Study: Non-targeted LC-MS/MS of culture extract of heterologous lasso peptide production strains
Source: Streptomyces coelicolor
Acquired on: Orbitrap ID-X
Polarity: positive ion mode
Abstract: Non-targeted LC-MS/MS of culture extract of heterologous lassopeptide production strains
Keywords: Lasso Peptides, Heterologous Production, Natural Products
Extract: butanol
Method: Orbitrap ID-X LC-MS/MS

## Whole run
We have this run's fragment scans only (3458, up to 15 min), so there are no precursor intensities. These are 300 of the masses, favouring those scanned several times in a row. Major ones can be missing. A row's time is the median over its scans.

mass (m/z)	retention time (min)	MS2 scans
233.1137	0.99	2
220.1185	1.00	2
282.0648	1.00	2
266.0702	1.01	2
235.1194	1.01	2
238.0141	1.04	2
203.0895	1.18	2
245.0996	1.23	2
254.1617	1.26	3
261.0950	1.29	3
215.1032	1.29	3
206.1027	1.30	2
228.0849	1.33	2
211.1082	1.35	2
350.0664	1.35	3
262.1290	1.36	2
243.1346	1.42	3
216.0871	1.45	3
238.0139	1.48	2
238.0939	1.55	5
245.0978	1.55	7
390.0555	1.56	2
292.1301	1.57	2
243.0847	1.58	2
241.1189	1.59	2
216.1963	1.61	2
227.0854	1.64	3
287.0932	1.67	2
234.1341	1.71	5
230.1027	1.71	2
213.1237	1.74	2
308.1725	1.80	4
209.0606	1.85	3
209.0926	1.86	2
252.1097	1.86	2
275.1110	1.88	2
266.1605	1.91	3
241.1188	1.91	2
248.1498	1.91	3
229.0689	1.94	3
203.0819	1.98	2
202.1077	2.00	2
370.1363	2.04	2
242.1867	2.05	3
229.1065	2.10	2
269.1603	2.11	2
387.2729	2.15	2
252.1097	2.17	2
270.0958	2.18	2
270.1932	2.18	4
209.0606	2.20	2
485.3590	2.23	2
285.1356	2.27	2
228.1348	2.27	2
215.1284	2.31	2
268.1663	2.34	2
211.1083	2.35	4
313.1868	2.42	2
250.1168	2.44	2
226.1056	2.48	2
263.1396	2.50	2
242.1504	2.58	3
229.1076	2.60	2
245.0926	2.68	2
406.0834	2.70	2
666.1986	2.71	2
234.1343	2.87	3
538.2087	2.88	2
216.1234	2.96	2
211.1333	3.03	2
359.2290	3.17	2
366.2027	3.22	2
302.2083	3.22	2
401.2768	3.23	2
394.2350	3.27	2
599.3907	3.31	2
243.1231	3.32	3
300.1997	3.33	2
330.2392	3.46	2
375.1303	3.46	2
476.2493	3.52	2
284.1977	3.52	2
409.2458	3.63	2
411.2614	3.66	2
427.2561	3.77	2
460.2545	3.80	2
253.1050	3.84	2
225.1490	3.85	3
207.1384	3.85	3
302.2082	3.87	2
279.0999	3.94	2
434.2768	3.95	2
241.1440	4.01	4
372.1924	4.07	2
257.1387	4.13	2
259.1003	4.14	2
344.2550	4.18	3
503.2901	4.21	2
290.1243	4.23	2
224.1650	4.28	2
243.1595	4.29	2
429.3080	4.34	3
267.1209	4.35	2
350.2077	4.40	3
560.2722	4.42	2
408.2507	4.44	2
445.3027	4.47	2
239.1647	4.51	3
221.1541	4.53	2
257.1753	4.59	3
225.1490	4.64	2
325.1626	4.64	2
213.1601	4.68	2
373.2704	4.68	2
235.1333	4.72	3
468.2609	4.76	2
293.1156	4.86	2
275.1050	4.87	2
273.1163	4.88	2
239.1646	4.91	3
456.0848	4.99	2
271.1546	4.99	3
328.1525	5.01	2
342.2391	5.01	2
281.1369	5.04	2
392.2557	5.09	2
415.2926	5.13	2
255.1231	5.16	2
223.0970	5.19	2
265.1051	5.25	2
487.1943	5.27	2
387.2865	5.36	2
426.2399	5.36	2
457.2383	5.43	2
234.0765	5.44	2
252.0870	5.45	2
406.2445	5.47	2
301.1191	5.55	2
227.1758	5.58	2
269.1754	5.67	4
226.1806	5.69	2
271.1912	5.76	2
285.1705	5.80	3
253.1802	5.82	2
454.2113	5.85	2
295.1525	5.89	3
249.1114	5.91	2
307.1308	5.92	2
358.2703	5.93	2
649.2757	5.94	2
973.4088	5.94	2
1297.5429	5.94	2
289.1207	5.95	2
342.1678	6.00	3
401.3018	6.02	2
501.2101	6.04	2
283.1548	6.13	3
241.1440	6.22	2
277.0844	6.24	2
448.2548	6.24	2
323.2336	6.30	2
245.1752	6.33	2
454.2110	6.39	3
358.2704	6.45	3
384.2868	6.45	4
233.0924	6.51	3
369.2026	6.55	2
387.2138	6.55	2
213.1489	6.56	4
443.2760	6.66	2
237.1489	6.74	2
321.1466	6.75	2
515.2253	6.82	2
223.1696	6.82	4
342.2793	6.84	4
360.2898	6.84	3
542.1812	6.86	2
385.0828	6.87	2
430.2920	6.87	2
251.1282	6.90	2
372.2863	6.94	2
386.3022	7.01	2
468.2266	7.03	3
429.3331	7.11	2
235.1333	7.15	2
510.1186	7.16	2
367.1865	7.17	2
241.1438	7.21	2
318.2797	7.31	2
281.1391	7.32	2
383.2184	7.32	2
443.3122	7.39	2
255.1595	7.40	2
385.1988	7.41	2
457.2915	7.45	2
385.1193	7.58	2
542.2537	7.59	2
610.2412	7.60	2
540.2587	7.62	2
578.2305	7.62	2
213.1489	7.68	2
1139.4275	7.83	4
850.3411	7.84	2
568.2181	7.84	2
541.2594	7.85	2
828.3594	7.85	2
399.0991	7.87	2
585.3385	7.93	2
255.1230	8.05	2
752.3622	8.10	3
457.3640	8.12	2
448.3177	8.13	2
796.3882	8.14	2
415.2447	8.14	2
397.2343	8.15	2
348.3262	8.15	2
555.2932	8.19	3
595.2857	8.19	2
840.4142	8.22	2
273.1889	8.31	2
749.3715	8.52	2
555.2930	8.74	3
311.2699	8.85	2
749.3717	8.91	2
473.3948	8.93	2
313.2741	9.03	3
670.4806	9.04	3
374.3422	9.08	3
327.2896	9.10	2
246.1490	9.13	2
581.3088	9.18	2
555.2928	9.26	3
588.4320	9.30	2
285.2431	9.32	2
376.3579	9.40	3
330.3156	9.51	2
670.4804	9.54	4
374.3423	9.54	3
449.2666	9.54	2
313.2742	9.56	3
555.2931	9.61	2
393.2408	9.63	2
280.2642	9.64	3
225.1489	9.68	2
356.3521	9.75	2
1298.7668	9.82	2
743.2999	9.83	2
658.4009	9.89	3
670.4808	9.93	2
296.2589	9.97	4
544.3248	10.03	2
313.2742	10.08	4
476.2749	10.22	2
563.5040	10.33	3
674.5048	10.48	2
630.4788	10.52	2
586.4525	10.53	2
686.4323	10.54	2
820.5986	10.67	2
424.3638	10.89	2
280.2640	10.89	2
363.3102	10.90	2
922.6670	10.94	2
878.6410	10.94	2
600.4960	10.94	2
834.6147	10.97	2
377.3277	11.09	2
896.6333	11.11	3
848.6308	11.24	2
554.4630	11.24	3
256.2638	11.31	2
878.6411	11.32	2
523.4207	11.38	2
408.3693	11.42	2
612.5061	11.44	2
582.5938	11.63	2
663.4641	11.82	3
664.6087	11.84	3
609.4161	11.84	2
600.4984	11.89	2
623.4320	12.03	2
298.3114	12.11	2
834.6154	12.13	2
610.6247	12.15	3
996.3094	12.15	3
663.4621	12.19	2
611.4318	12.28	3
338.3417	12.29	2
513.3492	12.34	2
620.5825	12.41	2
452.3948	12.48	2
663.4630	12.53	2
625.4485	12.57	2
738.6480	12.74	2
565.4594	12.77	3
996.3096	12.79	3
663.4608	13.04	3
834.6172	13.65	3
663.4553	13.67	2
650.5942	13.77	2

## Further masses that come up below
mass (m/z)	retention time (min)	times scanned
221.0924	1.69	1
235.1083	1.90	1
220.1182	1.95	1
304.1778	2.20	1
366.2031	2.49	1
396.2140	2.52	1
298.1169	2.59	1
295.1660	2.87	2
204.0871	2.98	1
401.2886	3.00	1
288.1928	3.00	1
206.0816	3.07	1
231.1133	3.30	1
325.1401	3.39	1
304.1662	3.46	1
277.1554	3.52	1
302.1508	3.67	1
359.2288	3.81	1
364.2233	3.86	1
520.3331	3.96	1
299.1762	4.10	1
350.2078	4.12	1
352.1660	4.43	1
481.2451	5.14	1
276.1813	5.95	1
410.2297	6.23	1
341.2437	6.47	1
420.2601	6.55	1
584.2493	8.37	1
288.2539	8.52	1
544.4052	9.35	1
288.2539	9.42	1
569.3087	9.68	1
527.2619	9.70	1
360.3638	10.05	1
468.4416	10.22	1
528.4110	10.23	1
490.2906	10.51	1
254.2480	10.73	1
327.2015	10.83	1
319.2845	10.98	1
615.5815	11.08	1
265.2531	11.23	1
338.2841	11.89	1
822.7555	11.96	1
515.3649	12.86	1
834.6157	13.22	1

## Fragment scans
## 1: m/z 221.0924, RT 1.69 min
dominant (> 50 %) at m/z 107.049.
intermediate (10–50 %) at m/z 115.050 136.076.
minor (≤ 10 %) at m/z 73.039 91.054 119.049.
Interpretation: Likely O=C1CNC(=O)C(Cc2ccc(O)cc2)N1 or a close isomer (C11H12N2O3, [M+H]+). (p = 0.72). Class: Carboxylic acids and derivatives.
Assigned peaks: 107.049 C7H7O+; 115.050 C4H7N2O2+; 136.076 C8H10NO+ loss of C3H3NO2

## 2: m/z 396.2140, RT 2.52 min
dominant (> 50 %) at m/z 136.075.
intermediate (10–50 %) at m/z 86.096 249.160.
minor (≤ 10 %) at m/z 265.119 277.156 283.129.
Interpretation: [M+H]+ of C19H29N3O6; a weak lead is Tyr-Leu-Thr, CC(C)CC(NC(=O)C(N)Cc1ccc(O)cc1)C(=O)NC(C(=O)O)C(C)O or something close to it. (p = 0.52).
Assigned peaks: 86.096 C5H12N+; 136.075 C8H10NO+; 249.160 C14H21N2O2+; 265.119 C13H17N2O4+

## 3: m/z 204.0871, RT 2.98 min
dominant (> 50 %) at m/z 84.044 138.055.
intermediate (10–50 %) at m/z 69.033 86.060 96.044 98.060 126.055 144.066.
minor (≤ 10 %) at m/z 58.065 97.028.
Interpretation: [M+H-H2O]+ of C8H15NO6; a weak lead is N-acetylglucosamine, CC(=O)NC1C(O)OC(CO)C(O)C1O or something close to it. (p = 0.69). Class: Organooxygen compounds.
Assigned peaks: 58.065 C3H8N+; 69.033 C4H5O+; 84.044 C4H6NO+; 86.060 C4H8NO+; 96.044 C5H6NO+; 97.028 C5H5O2+; 98.060 C5H8NO+; 126.055 C6H8NO2+ loss of C2H6O3; 138.055 C7H8NO2+; 144.066 C6H10NO3+ loss of C2H4O2
Structure candidates, most likely first: N-acetylglucosamine, CC(=O)NC1C(O)OC(CO)C(O)C1O as [M+H-H2O]+, p=13%; N-Acetyl-D-Mannosamine, CC(=O)NC(C=O)C(O)C(O)C(O)CO as [M+H-H2O]+, p=12%; CC(=O)NC1C2OCC(O2)C(O)C1O as [M+H]+, p=10%; CC(=O)NC1C(O)C(O)OC(CO)C1O as [M+H-H2O]+, p=4%; not listed, p=61%

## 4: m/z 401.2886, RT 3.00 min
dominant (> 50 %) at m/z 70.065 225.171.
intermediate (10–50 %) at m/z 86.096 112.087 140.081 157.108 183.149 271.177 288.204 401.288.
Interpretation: [M+H]+ of C18H36N6O4; a weak lead is Arg-Ile-Ile, CCC(C)C(NC(=O)C(NC(=O)C(N)CCCN=C(N)N)C(C)CC)C(=O)O or something close to it. (p = 0.52). Class: Polypeptides.
Assigned peaks: 70.065 C4H8N+; 86.096 C5H12N+; 112.087 C5H10N3+; 140.081 C6H10N3O+; 157.108 C6H13N4O+; 183.149 C10H19N2O+; 225.171 C11H21N4O+; 288.204 C12H26N5O3+; 401.288 C18H37N6O4+ precursor
Structure candidates for C18H36N6O4 [M+H]+, most likely first: Arg-Ile-Ile, CCC(C)C(NC(=O)C(NC(=O)C(N)CCCN=C(N)N)C(C)CC)C(=O)O, p=10%; Arg-Leu-Leu, CC(C)CC(NC(=O)C(CC(C)C)NC(=O)C(N)CCCN=C(N)N)C(=O)O, p=5%; Arg-Leu-Ile, CCC(C)C(NC(=O)C(CC(C)C)NC(=O)C(N)CCCN=C(N)N)C(=O)O, p=4%; not listed, p=81%

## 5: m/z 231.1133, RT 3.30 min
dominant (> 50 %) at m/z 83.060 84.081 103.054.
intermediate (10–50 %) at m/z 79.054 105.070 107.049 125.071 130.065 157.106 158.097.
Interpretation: Tentatively Tetrahydroharman-3-carboxylic acid, CC1NC(C(=O)O)Cc2c1[nH]c1ccccc21 (C13H14N2O2, [M+H]+). A better scan would help confirm this. (p = 0.56).
Assigned peaks: 79.054 C6H7+; 83.060 C4H7N2+; 84.081 C5H10N+; 103.054 C8H7+; 105.070 C8H9+; 107.049 C7H7O+; 125.071 C6H9N2O+; 130.065 C9H8N+; 158.097 C11H12N+ loss of C2H3NO2
Structure candidates for C13H14N2O2 [M+H]+, most likely first: Tetrahydroharman-3-carboxylic acid, CC1NC(C(=O)O)Cc2c1[nH]c1ccccc21, p=56%; not listed, p=44%

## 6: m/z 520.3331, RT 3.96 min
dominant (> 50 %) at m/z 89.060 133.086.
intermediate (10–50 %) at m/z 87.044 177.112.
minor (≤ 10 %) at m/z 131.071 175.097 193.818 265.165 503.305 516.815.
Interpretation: [M+NH4]+ of undecaethylene glycol (C22H46O12); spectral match. OCCOCCOCCOCCOCCOCCOCCOCCOCCOCCOCCO. Compound class: Organic oxygen compounds / Organooxygen compounds.
Assigned peaks: 87.044 C4H7O2+; 89.060 C4H9O2+ from *CCOCCO; 131.071 C6H11O3+; 133.086 C6H13O3+ from *CCOCCOCCO; 175.097 C8H15O4+; 177.112 C8H17O4+ from *CCOCCOCCOCCO; 503.305 C22H47O12+ loss of NH3

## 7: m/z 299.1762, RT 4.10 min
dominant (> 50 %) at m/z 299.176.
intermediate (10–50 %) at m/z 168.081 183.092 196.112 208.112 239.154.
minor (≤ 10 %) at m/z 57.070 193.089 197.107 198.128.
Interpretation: Level 2: Roquefortine A | C18H22N2O2 | [M+H]+ | CC(=O)OC1C(C)CN(C)C2Cc3c[nH]c4cccc(c34)C12 A positional isomer or stereoisomer could give the same spectrum. (Alkaloids and derivatives > Ergoline and derivatives).
Assigned peaks: 168.081 C12H10N+; 183.092 C12H11N2+; 193.089 C14H11N+•; 196.112 C14H14N+; 197.107 C13H13N2+; 198.128 C14H16N+; 208.112 C15H14N+ loss of C3H9NO2; 239.154 C16H19N2+ from *C1C(C)CN(C)C2Cc3c[nH]c4cccc(c34)C12; 299.176 C18H23N2O2+ precursor

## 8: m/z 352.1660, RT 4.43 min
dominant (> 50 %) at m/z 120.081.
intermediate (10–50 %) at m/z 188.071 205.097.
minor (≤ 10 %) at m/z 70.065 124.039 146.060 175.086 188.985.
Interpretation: Putatively H-phe-trp-oh (C20H21N3O3, [M+H]+): NC(Cc1ccccc1)C(=O)NC(Cc1c[nH]c2ccccc12)C(=O)O Regioisomers cannot be ruled out by MS2. (Carboxylic acids and derivatives).
Assigned peaks: 120.081 C8H10N+ phenylalanine immonium; 146.060 C9H8NO+; 175.086 C10H11N2O+; 188.071 C11H10NO2+ from *C(Cc1c[nH]c2ccccc12)C(=O)O; 205.097 C11H13N2O2+ from *NC(Cc1c[nH]c2ccccc12)C(=O)O

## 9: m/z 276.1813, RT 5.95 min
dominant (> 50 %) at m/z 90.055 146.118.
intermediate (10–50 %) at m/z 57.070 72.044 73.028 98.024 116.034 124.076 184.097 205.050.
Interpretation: Tentatively CCCCOC(=O)CCNC(=O)C(O)C(C)(C)CO (C13H25NO5, [M+H]+). (p = 0.63). Class: Carboxylic acids and derivatives.
Assigned peaks: 57.070 C4H9+; 72.044 C3H6NO+; 73.028 C3H5O2+; 90.055 C3H8NO2+; 98.024 C4H4NO2+; 116.034 C4H6NO3+; 124.076 C7H10NO+; 146.118 C7H16NO2+
Structure candidates for C13H25NO5 [M+H]+, most likely first: CCCCOC(=O)CCNC(=O)C(O)C(C)(C)CO, p=63%; CC(C)COC(=O)CCNC(=O)C(O)C(C)(C)CO, p=18%; CC(C)(C)OC(=O)CCNC(=O)C(O)C(C)(C)CO, p=4%; not listed, p=15%

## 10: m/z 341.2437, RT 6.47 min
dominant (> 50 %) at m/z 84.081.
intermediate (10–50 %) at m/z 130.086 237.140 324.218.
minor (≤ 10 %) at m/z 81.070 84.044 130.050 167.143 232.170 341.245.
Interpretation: Likely the lipid FA 13:1 amide of glutamine (C18H32N2O4, [M+H]+). (p = 0.76).
Assigned peaks: 81.070 C6H9+; 84.044 C4H6NO+; 84.081 C5H10N+; 130.050 C5H8NO3+; 130.086 C6H12NO2+; 167.143 C11H19O+; 232.170 C15H22NO+; 341.245 C18H33N2O4+ precursor

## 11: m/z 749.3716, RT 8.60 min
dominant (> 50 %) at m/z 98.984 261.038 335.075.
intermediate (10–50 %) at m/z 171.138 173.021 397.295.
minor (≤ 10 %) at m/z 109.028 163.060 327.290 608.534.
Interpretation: Likely LPIM1(17:0/0:0), CCCCCCCCCCCCCCCCC(=O)OCC(O)COP(=O)(O)OC1C(O)C(O)C(O)C(O)C1OC1OC(CO)C(O)C(O)C1O or a close isomer (C32H61O17P, [M+H]+). (p = 0.73).
Assigned peaks: 98.984 H4O4P+; 109.028 C6H5O2+; 163.060 C6H11O5+; 171.138 C10H19O2+; 173.021 C3H10O6P+; 261.038 C6H14O9P+; 327.290 C20H39O3+; 397.295 C23H41O5+

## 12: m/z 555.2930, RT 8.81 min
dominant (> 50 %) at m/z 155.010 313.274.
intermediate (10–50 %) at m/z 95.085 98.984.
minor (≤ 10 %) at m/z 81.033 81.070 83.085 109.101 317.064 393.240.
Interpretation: Likely the lipid LPI 16:0 (C25H49O12P, [M+H-H2O]+). (p = 0.83).
Assigned peaks: 81.070 C6H9+; 83.085 C6H11+; 95.085 C7H11+; 98.984 H4O4P+; 109.101 C8H13+; 155.010 C3H8O5P+; 313.274 C19H37O3+; 317.064 C9H18O10P+; 393.240 C19H38O6P+

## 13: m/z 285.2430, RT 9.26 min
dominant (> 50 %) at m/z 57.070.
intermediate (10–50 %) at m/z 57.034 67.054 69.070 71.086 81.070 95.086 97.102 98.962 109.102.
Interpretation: [M+H-H2O]+ of MG 14:0, C17H34O4; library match, given at the level the spectrum supports. Class: monoacylglycerol.
Assigned peaks: 57.034 C3H5O+; 57.070 C4H9+; 67.054 C5H7+; 69.070 C5H9+; 71.086 C5H11+; 81.070 C6H9+; 95.086 C7H11+; 97.102 C7H13+; 109.102 C8H13+

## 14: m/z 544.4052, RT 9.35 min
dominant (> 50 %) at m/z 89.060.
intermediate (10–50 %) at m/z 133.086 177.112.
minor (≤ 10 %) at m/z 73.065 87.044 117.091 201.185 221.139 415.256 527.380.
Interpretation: Tentatively CCCCCCCCOCCOCCOCCOCCOCCOCCOCCOCCOCCO (C26H54O10, [M+NH4]+). (p = 0.66). Class: Organooxygen compounds.
Assigned peaks: 73.065 C4H9O+; 87.044 C4H7O2+; 89.060 C4H9O2+; 117.091 C6H13O2+; 133.086 C6H13O3+; 177.112 C8H17O4+; 527.380 C26H55O10+ loss of NH3
Structure candidates for C26H54O10 [M+NH4]+, most likely first: CCCCCCCCOCCOCCOCCOCCOCCOCCOCCOCCOCCO, p=66%; CCCCC(CC)COCCOCCOCCOCCOCCOCCOCCOCCOCCO, p=4%; not listed, p=30%

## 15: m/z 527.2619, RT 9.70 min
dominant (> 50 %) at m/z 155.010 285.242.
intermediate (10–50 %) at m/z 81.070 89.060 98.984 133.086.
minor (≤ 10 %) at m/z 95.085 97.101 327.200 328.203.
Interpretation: A weak lead: LPI 14:0, C23H45O12P, [M+H-H2O]+. (p = 0.66).
Assigned peaks: 81.070 C6H9+; 89.060 C4H9O2+; 95.085 C7H11+; 97.101 C7H13+; 98.984 H4O4P+; 133.086 C6H13O3+; 155.010 C3H8O5P+; 285.242 C17H33O3+; 327.200 C14H31O8+

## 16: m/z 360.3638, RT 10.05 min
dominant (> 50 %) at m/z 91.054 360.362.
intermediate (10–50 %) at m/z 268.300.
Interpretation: Cetalkonium, CCCCCCCCCCCCCCCC[N+](C)(C)Cc1ccccc1 or a close isomer (C25H46N, [M]+). (p = 0.97). Class: Benzene and substituted derivatives.
Assigned peaks: 91.054 C7H7+; 268.300 C18H38N+ loss of C7H8; 360.362 C25H46N+ precursor

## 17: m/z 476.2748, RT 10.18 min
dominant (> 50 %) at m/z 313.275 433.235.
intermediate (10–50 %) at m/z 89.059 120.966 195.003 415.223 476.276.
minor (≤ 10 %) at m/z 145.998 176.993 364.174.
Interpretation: Lipid LPE 16:0 (C21H44NO7P, [M+Na]+), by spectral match. Branching and the place of the chain on the backbone are not determined. (lysophosphatidylethanolamine).
Assigned peaks: 145.998 C2H6NNaO3P+; 176.993 C3H7NaO5P+; 195.003 C3H9NaO6P+; 313.275 C19H37O3+; 415.223 C19H37NaO6P+ loss of C2H7NO; 476.276 C21H44NNaO7P+ precursor

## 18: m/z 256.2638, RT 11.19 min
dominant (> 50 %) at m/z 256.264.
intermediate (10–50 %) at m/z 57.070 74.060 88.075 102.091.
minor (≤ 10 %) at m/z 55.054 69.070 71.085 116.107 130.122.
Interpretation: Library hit: Palmitamide; C16H33NO; [M+H]+; CCCCCCCCCCCCCCCC(N)=O. In shorthand, FA 16:0 amide. The spectrum does not place double bonds or branches. Class: Lipids and lipid-like molecules / Fatty Acyls.
Assigned peaks: 55.054 C4H7+; 57.070 C4H9+; 69.070 C5H9+; 71.085 C5H11+; 74.060 C3H8NO+; 88.075 C4H10NO+; 102.091 C5H12NO+; 116.107 C6H14NO+; 130.122 C7H16NO+; 256.264 C16H34NO+ precursor

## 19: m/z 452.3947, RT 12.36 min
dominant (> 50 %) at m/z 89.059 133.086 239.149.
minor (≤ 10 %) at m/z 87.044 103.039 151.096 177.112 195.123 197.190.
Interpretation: Likely CCCCCCCCCCCCCCOCCOCCOCCOCCOCCO or a close isomer (C24H50O6, [M+NH4]+). (p = 0.75). Class: Organooxygen compounds.
Assigned peaks: 151.096 C6H15O4+; 195.123 C8H19O5+; 197.190 C13H25O+; 239.149 C10H23O6+

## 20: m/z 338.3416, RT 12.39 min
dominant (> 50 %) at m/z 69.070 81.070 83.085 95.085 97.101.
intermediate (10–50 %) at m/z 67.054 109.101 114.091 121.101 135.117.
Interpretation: FA 22:1 amide, C22H43NO, [M+H]+ (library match). The chain is known only by its carbons and double bonds. Belongs to fatty acid amide.
Assigned peaks: 67.054 C5H7+; 69.070 C5H9+; 81.070 C6H9+; 83.085 C6H11+; 95.085 C7H11+; 97.101 C7H13+; 109.101 C8H13+; 114.091 C6H12NO+; 121.101 C9H13+; 135.117 C10H15+

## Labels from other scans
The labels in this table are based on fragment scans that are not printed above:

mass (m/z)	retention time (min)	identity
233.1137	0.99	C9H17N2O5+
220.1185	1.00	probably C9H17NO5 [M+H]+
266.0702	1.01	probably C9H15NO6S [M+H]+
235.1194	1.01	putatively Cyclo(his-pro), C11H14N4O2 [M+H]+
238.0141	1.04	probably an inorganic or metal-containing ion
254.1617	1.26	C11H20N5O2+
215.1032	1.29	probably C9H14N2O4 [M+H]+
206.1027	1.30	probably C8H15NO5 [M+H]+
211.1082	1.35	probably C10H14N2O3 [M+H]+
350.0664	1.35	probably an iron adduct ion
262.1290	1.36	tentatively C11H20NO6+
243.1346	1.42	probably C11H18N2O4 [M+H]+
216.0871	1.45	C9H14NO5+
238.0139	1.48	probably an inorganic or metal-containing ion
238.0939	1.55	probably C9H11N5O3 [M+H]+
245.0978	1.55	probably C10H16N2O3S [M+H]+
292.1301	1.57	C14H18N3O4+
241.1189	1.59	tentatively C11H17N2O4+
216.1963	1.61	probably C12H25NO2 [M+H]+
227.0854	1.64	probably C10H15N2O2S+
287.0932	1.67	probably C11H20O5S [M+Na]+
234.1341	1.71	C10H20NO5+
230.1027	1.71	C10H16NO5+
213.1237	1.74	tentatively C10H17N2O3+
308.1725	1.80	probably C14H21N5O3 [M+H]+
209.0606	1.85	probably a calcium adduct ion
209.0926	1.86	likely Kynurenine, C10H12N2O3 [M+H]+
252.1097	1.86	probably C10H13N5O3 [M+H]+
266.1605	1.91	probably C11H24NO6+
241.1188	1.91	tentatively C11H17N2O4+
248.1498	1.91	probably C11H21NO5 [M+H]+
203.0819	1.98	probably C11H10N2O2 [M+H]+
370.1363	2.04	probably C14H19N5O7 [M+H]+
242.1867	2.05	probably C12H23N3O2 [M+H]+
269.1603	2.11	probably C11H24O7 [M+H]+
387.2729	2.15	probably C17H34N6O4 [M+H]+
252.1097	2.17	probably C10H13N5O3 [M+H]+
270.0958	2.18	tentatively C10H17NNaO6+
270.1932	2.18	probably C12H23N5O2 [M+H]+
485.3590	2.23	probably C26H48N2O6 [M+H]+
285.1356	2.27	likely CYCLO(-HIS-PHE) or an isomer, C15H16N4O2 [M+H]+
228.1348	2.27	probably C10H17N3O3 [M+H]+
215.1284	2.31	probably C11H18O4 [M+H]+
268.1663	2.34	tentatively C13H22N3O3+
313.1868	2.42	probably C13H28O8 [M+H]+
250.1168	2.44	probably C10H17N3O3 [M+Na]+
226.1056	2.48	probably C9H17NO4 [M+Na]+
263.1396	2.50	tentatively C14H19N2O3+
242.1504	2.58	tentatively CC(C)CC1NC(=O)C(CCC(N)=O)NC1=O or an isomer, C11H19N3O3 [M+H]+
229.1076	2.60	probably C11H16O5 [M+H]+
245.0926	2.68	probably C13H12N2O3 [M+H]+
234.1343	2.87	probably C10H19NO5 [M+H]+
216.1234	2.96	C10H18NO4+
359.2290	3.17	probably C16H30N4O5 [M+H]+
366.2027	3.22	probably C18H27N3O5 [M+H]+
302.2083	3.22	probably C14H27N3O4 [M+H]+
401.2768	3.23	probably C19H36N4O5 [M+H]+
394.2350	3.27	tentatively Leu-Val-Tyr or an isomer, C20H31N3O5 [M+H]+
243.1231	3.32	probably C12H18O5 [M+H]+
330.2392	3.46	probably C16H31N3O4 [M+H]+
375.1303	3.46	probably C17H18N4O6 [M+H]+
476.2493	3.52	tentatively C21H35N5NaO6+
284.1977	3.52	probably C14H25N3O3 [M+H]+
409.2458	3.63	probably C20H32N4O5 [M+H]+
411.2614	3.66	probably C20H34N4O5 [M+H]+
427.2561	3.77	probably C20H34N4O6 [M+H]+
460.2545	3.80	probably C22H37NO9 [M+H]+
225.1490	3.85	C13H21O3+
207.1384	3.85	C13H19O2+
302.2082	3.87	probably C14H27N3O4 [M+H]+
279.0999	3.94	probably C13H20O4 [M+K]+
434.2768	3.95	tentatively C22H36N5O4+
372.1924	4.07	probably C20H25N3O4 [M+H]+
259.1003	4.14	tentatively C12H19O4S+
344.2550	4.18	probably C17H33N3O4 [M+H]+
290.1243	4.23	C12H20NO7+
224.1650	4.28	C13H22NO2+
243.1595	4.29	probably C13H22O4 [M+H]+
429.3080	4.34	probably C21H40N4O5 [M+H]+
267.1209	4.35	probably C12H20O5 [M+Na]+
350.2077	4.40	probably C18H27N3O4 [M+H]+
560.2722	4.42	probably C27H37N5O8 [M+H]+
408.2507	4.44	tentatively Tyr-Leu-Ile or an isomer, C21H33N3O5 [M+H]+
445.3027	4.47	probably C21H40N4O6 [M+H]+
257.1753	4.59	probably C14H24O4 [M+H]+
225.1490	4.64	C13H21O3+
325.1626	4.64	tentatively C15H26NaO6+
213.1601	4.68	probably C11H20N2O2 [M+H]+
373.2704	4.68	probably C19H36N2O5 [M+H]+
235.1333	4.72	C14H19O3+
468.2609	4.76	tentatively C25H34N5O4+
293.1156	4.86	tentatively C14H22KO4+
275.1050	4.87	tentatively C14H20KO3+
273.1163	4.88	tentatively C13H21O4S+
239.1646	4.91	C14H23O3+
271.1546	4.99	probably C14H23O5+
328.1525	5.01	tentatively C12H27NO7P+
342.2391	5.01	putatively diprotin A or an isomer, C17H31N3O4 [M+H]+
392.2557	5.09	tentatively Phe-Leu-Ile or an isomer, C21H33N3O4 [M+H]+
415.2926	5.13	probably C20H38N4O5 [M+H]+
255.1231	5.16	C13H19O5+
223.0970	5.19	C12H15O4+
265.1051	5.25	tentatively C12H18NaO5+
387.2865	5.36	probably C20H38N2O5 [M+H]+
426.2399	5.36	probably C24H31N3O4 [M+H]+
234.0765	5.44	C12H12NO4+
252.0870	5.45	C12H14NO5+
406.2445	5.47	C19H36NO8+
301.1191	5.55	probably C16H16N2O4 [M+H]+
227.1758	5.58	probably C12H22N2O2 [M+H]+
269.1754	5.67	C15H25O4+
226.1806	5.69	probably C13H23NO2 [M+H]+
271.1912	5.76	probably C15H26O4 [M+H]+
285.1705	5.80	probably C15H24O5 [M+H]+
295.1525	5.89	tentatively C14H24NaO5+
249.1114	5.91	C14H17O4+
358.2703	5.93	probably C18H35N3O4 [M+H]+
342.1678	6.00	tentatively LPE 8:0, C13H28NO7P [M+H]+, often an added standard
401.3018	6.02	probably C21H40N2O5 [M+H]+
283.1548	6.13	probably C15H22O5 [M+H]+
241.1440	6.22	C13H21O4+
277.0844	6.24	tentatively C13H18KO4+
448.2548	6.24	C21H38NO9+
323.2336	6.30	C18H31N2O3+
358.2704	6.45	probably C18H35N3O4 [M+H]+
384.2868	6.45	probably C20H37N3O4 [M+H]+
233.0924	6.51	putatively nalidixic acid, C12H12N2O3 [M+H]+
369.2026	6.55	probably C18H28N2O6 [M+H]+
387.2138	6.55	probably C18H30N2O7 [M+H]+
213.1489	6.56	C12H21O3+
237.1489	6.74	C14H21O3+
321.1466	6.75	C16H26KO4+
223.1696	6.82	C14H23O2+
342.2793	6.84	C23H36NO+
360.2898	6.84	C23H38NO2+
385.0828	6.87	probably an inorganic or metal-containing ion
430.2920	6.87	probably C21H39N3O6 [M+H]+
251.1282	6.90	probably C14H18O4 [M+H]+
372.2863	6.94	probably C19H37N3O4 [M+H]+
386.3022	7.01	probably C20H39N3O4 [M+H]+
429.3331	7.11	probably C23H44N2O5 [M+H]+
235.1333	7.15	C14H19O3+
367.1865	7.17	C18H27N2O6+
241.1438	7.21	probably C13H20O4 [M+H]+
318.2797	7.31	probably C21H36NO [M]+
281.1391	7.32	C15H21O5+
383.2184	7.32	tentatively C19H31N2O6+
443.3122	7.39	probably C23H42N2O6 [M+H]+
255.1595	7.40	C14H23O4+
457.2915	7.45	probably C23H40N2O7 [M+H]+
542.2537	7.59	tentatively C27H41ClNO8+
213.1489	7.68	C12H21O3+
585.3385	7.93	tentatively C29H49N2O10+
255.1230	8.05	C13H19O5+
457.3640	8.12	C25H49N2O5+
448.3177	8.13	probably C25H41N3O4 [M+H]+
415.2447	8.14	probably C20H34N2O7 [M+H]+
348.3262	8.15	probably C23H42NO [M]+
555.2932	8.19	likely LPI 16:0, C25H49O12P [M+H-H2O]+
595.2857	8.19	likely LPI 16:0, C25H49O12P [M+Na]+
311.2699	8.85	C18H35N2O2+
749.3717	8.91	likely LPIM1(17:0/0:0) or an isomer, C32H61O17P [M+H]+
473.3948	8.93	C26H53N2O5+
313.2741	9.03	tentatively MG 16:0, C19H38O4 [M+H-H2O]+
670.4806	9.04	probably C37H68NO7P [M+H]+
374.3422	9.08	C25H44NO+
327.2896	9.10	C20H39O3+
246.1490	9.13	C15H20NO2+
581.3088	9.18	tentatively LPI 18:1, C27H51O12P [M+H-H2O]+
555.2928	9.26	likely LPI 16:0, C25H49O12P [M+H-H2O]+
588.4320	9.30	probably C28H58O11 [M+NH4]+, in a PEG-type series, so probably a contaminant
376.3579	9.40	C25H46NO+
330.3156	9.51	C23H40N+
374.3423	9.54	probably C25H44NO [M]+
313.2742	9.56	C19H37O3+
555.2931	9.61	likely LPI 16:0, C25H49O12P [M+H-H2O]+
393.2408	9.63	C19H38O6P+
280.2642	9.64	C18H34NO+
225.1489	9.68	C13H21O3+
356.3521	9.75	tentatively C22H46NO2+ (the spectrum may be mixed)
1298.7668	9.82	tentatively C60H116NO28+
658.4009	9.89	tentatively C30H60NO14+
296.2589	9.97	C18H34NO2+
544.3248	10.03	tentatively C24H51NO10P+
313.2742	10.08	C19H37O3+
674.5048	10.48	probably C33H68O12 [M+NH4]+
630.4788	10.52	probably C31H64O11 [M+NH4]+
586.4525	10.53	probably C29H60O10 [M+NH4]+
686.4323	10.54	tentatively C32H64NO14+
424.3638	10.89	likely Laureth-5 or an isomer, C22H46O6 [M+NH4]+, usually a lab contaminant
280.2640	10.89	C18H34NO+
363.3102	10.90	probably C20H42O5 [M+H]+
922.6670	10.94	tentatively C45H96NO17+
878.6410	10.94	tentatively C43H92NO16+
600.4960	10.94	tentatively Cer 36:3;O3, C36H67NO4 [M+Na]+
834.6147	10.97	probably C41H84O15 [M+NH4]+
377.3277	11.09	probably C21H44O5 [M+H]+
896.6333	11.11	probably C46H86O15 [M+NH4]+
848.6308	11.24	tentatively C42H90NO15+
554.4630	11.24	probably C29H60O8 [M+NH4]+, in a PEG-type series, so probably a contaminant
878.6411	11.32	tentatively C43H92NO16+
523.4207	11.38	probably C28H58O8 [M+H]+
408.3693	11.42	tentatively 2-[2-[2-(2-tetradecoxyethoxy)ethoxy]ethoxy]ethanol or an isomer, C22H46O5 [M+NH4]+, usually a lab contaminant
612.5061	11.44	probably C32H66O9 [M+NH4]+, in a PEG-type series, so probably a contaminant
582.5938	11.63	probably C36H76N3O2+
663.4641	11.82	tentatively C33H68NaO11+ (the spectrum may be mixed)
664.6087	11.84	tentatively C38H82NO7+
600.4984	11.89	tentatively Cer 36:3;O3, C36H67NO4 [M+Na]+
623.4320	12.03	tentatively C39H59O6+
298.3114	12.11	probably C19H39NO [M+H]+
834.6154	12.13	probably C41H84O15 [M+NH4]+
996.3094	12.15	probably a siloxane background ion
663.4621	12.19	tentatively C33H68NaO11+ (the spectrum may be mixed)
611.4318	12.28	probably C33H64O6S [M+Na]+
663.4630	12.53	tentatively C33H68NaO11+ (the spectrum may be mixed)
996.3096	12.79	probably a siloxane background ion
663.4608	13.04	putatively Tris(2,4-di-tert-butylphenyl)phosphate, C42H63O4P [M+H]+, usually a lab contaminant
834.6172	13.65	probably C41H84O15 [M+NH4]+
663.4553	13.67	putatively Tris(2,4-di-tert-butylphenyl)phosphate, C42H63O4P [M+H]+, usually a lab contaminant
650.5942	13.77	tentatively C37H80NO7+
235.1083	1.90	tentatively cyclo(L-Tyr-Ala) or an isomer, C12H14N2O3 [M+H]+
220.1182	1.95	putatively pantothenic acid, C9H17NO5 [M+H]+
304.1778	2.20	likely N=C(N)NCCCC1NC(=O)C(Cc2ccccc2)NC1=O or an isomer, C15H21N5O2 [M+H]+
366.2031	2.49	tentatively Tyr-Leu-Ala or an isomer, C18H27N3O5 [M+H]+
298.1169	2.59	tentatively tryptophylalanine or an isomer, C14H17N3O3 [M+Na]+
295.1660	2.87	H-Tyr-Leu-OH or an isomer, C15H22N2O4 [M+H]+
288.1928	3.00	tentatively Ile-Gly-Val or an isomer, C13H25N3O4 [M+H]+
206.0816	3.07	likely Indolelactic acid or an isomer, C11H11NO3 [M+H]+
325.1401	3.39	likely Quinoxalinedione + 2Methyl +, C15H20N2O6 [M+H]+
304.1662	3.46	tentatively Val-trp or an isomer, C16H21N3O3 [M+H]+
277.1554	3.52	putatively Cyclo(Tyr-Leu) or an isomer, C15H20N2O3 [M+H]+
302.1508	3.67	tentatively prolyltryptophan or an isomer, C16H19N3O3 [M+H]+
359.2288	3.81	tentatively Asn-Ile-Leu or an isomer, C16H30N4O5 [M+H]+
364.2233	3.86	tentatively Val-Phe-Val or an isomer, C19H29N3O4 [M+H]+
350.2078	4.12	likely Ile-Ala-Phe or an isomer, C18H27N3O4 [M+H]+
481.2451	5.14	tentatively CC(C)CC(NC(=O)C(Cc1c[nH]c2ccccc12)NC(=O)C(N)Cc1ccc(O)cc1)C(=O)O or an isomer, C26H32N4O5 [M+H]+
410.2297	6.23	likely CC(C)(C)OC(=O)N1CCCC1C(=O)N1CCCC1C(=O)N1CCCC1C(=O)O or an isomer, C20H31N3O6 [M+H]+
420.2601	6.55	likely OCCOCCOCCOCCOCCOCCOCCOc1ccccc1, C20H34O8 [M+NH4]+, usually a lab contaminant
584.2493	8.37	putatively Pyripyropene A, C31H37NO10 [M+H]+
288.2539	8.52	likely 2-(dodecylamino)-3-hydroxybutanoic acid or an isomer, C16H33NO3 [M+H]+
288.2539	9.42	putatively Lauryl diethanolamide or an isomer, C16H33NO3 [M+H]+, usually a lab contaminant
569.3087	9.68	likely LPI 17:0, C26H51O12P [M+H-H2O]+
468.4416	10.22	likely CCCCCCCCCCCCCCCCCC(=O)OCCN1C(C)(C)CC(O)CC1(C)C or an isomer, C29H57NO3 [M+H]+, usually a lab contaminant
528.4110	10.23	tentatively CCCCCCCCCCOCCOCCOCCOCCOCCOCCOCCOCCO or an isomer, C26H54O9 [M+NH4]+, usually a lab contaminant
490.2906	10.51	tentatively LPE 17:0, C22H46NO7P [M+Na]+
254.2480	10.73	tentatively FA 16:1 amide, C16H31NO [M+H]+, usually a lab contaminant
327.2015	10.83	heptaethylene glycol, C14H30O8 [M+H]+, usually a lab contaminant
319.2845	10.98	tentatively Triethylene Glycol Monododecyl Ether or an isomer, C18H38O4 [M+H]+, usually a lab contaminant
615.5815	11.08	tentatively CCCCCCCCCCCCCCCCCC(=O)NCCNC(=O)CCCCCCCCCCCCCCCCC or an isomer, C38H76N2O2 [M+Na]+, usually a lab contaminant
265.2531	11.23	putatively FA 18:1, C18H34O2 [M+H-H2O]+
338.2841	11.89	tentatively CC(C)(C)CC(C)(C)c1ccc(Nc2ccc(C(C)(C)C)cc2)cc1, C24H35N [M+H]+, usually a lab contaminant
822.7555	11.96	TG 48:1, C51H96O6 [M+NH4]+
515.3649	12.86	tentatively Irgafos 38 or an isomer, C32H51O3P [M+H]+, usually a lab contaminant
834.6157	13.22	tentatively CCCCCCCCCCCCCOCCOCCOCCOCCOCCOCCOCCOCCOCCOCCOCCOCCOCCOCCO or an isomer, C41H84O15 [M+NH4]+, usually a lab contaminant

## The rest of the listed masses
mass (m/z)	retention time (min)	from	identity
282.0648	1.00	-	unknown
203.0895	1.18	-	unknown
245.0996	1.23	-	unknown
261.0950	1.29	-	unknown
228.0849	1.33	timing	probably [M+Na]+ of the molecule that gives 206.1027 (C8H15NO5)
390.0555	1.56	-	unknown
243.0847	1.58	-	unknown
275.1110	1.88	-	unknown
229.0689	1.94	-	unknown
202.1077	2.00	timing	probably [M+H-H2O]+ of the molecule that gives 220.1182 (putatively pantothenic acid)
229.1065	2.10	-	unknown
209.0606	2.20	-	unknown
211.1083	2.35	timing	probably [M+H-NH3]+ of the molecule that gives 228.1348 (C10H17N3O3)
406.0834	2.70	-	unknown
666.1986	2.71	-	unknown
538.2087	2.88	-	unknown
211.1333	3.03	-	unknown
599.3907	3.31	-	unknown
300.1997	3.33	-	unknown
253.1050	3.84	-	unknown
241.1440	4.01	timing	probably [M+H]+ of the molecule that gives 279.0999 (C13H20O4)
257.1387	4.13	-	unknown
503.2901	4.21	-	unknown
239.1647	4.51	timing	probably [M+H-H2O]+ of the molecule that gives 257.1753 (C14H24O4)
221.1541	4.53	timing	probably [M+H-2H2O]+ of the molecule that gives 257.1753 (C14H24O4)
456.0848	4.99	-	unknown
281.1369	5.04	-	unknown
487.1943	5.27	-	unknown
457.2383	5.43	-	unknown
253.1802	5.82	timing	probably [M+H-H2O]+ of the molecule that gives 271.1912 (C15H26O4)
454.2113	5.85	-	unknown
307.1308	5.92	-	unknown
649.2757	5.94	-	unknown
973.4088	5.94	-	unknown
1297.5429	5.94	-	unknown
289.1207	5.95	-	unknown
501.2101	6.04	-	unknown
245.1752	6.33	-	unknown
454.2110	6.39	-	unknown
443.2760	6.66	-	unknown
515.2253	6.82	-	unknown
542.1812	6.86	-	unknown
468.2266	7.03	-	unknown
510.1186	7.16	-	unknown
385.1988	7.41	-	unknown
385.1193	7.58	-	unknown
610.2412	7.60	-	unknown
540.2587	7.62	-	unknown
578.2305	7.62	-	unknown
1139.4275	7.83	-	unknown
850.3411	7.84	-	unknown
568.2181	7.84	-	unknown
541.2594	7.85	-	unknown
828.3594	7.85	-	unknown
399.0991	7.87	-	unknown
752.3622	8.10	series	likely a PEG-type polymer or detergent, in a series 44.026 Da apart in neutral mass
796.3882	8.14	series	likely a PEG-type polymer or detergent, in a series 44.026 Da apart in neutral mass
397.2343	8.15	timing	probably [M+H-H2O]+ of the molecule that gives 415.2447 (C20H34N2O7)
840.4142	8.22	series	likely a PEG-type polymer or detergent, in a series 44.026 Da apart in neutral mass
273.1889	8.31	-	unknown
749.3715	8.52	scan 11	likely LPIM1(17:0/0:0) or an isomer, C32H61O17P [M+H]+
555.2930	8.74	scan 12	likely LPI 16:0, C25H49O12P [M+H-H2O]+
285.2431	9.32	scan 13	putatively MG 14:0, C17H34O4 [M+H-H2O]+
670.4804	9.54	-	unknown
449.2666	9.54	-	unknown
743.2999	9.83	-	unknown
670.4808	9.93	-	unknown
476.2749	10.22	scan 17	putatively LPE 16:0, C21H44NO7P [M+Na]+
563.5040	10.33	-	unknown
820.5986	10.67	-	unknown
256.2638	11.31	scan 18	putatively Palmitamide or an isomer, C16H33NO [M+H]+, usually a lab contaminant
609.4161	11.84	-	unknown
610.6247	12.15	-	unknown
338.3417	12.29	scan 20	putatively FA 22:1 amide, C22H43NO [M+H]+, usually a lab contaminant
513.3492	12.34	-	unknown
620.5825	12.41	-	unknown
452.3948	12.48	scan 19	likely CCCCCCCCCCCCCCOCCOCCOCCOCCOCCO or an isomer, C24H50O6 [M+NH4]+, usually a lab contaminant
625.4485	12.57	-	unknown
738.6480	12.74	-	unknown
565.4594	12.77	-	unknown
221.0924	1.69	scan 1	likely O=C1CNC(=O)C(Cc2ccc(O)cc2)N1 or an isomer, C11H12N2O3 [M+H]+
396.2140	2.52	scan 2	tentatively Tyr-Leu-Thr or an isomer, C19H29N3O6 [M+H]+
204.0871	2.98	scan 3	tentatively N-acetylglucosamine or an isomer, C8H15NO6 [M+H-H2O]+
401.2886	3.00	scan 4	tentatively Arg-Ile-Ile or an isomer, C18H36N6O4 [M+H]+
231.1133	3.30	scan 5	tentatively Tetrahydroharman-3-carboxylic acid, C13H14N2O2 [M+H]+
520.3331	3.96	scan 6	putatively undecaethylene glycol, C22H46O12 [M+NH4]+, usually a lab contaminant
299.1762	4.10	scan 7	putatively Roquefortine A, C18H22N2O2 [M+H]+
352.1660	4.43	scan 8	putatively H-phe-trp-oh, C20H21N3O3 [M+H]+
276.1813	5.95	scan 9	tentatively CCCCOC(=O)CCNC(=O)C(O)C(C)(C)CO, C13H25NO5 [M+H]+
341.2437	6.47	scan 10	likely FA 13:1 amide of glutamine, C18H32N2O4 [M+H]+
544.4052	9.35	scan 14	tentatively CCCCCCCCOCCOCCOCCOCCOCCOCCOCCOCCOCCO, C26H54O10 [M+NH4]+, usually a lab contaminant
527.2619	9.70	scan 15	tentatively LPI 14:0, C23H45O12P [M+H-H2O]+
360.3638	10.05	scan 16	Cetalkonium or an isomer, C25H46N [M]+, usually a lab contaminant

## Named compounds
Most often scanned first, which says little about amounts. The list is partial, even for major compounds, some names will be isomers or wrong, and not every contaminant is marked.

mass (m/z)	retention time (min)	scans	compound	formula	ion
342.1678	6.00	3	tentatively LPE 8:0, often an added standard	C13H28NO7P	[M+H]+
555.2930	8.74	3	likely LPI 16:0	C25H49O12P	[M+H-H2O]+
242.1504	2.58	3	tentatively CC(C)CC1NC(=O)C(CCC(N)=O)NC1=O or an isomer	C11H19N3O3	[M+H]+
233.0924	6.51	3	putatively nalidixic acid	C12H12N2O3	[M+H]+
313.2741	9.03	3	tentatively MG 16:0	C19H38O4	[M+H-H2O]+
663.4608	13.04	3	putatively Tris(2,4-di-tert-butylphenyl)phosphate, usually a lab contaminant	C42H63O4P	[M+H]+
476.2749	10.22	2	putatively LPE 16:0	C21H44NO7P	[M+Na]+
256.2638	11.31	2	putatively Palmitamide or an isomer, usually a lab contaminant	C16H33NO	[M+H]+
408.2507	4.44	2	tentatively Tyr-Leu-Ile or an isomer	C21H33N3O5	[M+H]+
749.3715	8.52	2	likely LPIM1(17:0/0:0) or an isomer	C32H61O17P	[M+H]+
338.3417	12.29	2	putatively FA 22:1 amide, usually a lab contaminant	C22H43NO	[M+H]+
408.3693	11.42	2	tentatively 2-[2-[2-(2-tetradecoxyethoxy)ethoxy]ethoxy]ethanol or an isomer, usually a lab contaminant	C22H46O5	[M+NH4]+
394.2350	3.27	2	tentatively Leu-Val-Tyr or an isomer	C20H31N3O5	[M+H]+
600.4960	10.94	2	tentatively Cer 36:3;O3	C36H67NO4	[M+Na]+
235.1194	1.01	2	putatively Cyclo(his-pro)	C11H14N4O2	[M+H]+
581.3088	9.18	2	tentatively LPI 18:1	C27H51O12P	[M+H-H2O]+
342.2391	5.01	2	putatively diprotin A or an isomer	C17H31N3O4	[M+H]+
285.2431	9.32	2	putatively MG 14:0	C17H34O4	[M+H-H2O]+
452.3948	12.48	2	likely CCCCCCCCCCCCCCOCCOCCOCCOCCOCCO or an isomer, usually a lab contaminant	C24H50O6	[M+NH4]+
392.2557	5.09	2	tentatively Phe-Leu-Ile or an isomer	C21H33N3O4	[M+H]+
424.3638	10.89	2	likely Laureth-5 or an isomer, usually a lab contaminant	C22H46O6	[M+NH4]+
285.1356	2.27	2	likely CYCLO(-HIS-PHE) or an isomer	C15H16N4O2	[M+H]+
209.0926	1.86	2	likely Kynurenine	C10H12N2O3	[M+H]+
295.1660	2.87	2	H-Tyr-Leu-OH or an isomer	C15H22N2O4	[M+H]+
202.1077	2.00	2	putatively pantothenic acid	C9H17NO5	probably [M+H-H2O]+
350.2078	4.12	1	likely Ile-Ala-Phe or an isomer	C18H27N3O4	[M+H]+
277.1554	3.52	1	putatively Cyclo(Tyr-Leu) or an isomer	C15H20N2O3	[M+H]+
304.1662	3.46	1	tentatively Val-trp or an isomer	C16H21N3O3	[M+H]+
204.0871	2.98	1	tentatively N-acetylglucosamine or an isomer	C8H15NO6	[M+H-H2O]+
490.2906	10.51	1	tentatively LPE 17:0	C22H46NO7P	[M+Na]+
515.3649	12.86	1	tentatively Irgafos 38 or an isomer, usually a lab contaminant	C32H51O3P	[M+H]+
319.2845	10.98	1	tentatively Triethylene Glycol Monododecyl Ether or an isomer, usually a lab contaminant	C18H38O4	[M+H]+
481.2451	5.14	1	tentatively CC(C)CC(NC(=O)C(Cc1c[nH]c2ccccc12)NC(=O)C(N)Cc1ccc(O)cc1)C(=O)O or an isomer	C26H32N4O5	[M+H]+
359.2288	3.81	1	tentatively Asn-Ile-Leu or an isomer	C16H30N4O5	[M+H]+
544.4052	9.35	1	tentatively CCCCCCCCOCCOCCOCCOCCOCCOCCOCCOCCOCCO, usually a lab contaminant	C26H54O10	[M+NH4]+
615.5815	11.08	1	tentatively CCCCCCCCCCCCCCCCCC(=O)NCCNC(=O)CCCCCCCCCCCCCCCCC or an isomer, usually a lab contaminant	C38H76N2O2	[M+Na]+
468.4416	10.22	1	likely CCCCCCCCCCCCCCCCCC(=O)OCCN1C(C)(C)CC(O)CC1(C)C or an isomer, usually a lab contaminant	C29H57NO3	[M+H]+
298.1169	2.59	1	tentatively tryptophylalanine or an isomer	C14H17N3O3	[M+Na]+
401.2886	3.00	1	tentatively Arg-Ile-Ile or an isomer	C18H36N6O4	[M+H]+
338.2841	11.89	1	tentatively CC(C)(C)CC(C)(C)c1ccc(Nc2ccc(C(C)(C)C)cc2)cc1, usually a lab contaminant	C24H35N	[M+H]+
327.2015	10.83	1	heptaethylene glycol, usually a lab contaminant	C14H30O8	[M+H]+
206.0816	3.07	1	likely Indolelactic acid or an isomer	C11H11NO3	[M+H]+
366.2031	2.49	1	tentatively Tyr-Leu-Ala or an isomer	C18H27N3O5	[M+H]+
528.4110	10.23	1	tentatively CCCCCCCCCCOCCOCCOCCOCCOCCOCCOCCOCCO or an isomer, usually a lab contaminant	C26H54O9	[M+NH4]+
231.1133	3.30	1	tentatively Tetrahydroharman-3-carboxylic acid	C13H14N2O2	[M+H]+
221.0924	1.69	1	likely O=C1CNC(=O)C(Cc2ccc(O)cc2)N1 or an isomer	C11H12N2O3	[M+H]+
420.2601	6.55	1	likely OCCOCCOCCOCCOCCOCCOCCOc1ccccc1, usually a lab contaminant	C20H34O8	[M+NH4]+
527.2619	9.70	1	tentatively LPI 14:0	C23H45O12P	[M+H-H2O]+
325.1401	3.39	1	likely Quinoxalinedione + 2Methyl +	C15H20N2O6	[M+H]+
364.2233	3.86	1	tentatively Val-Phe-Val or an isomer	C19H29N3O4	[M+H]+
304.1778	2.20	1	likely N=C(N)NCCCC1NC(=O)C(Cc2ccccc2)NC1=O or an isomer	C15H21N5O2	[M+H]+
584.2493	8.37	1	putatively Pyripyropene A	C31H37NO10	[M+H]+
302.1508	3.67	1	tentatively prolyltryptophan or an isomer	C16H19N3O3	[M+H]+
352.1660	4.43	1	putatively H-phe-trp-oh	C20H21N3O3	[M+H]+
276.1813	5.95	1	tentatively CCCCOC(=O)CCNC(=O)C(O)C(C)(C)CO	C13H25NO5	[M+H]+
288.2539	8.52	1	likely 2-(dodecylamino)-3-hydroxybutanoic acid or an isomer	C16H33NO3	[M+H]+
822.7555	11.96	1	TG 48:1	C51H96O6	[M+NH4]+
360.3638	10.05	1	Cetalkonium or an isomer, usually a lab contaminant	C25H46N	[M]+
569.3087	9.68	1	likely LPI 17:0	C26H51O12P	[M+H-H2O]+
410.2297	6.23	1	likely CC(C)(C)OC(=O)N1CCCC1C(=O)N1CCCC1C(=O)N1CCCC1C(=O)O or an isomer	C20H31N3O6	[M+H]+
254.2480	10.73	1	tentatively FA 16:1 amide, usually a lab contaminant	C16H31NO	[M+H]+
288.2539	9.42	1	putatively Lauryl diethanolamide or an isomer, usually a lab contaminant	C16H33NO3	[M+H]+
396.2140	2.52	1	tentatively Tyr-Leu-Thr or an isomer	C19H29N3O6	[M+H]+
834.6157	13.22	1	tentatively CCCCCCCCCCCCCOCCOCCOCCOCCOCCOCCOCCOCCOCCOCCOCCOCCOCCOCCO or an isomer, usually a lab contaminant	C41H84O15	[M+NH4]+
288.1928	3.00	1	tentatively Ile-Gly-Val or an isomer	C13H25N3O4	[M+H]+
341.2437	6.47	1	likely FA 13:1 amide of glutamine	C18H32N2O4	[M+H]+
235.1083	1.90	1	tentatively cyclo(L-Tyr-Ala) or an isomer	C12H14N2O3	[M+H]+
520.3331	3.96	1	putatively undecaethylene glycol, usually a lab contaminant	C22H46O12	[M+NH4]+
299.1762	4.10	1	putatively Roquefortine A	C18H22N2O2	[M+H]+
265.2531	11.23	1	putatively FA 18:1	C18H34O2	[M+H-H2O]+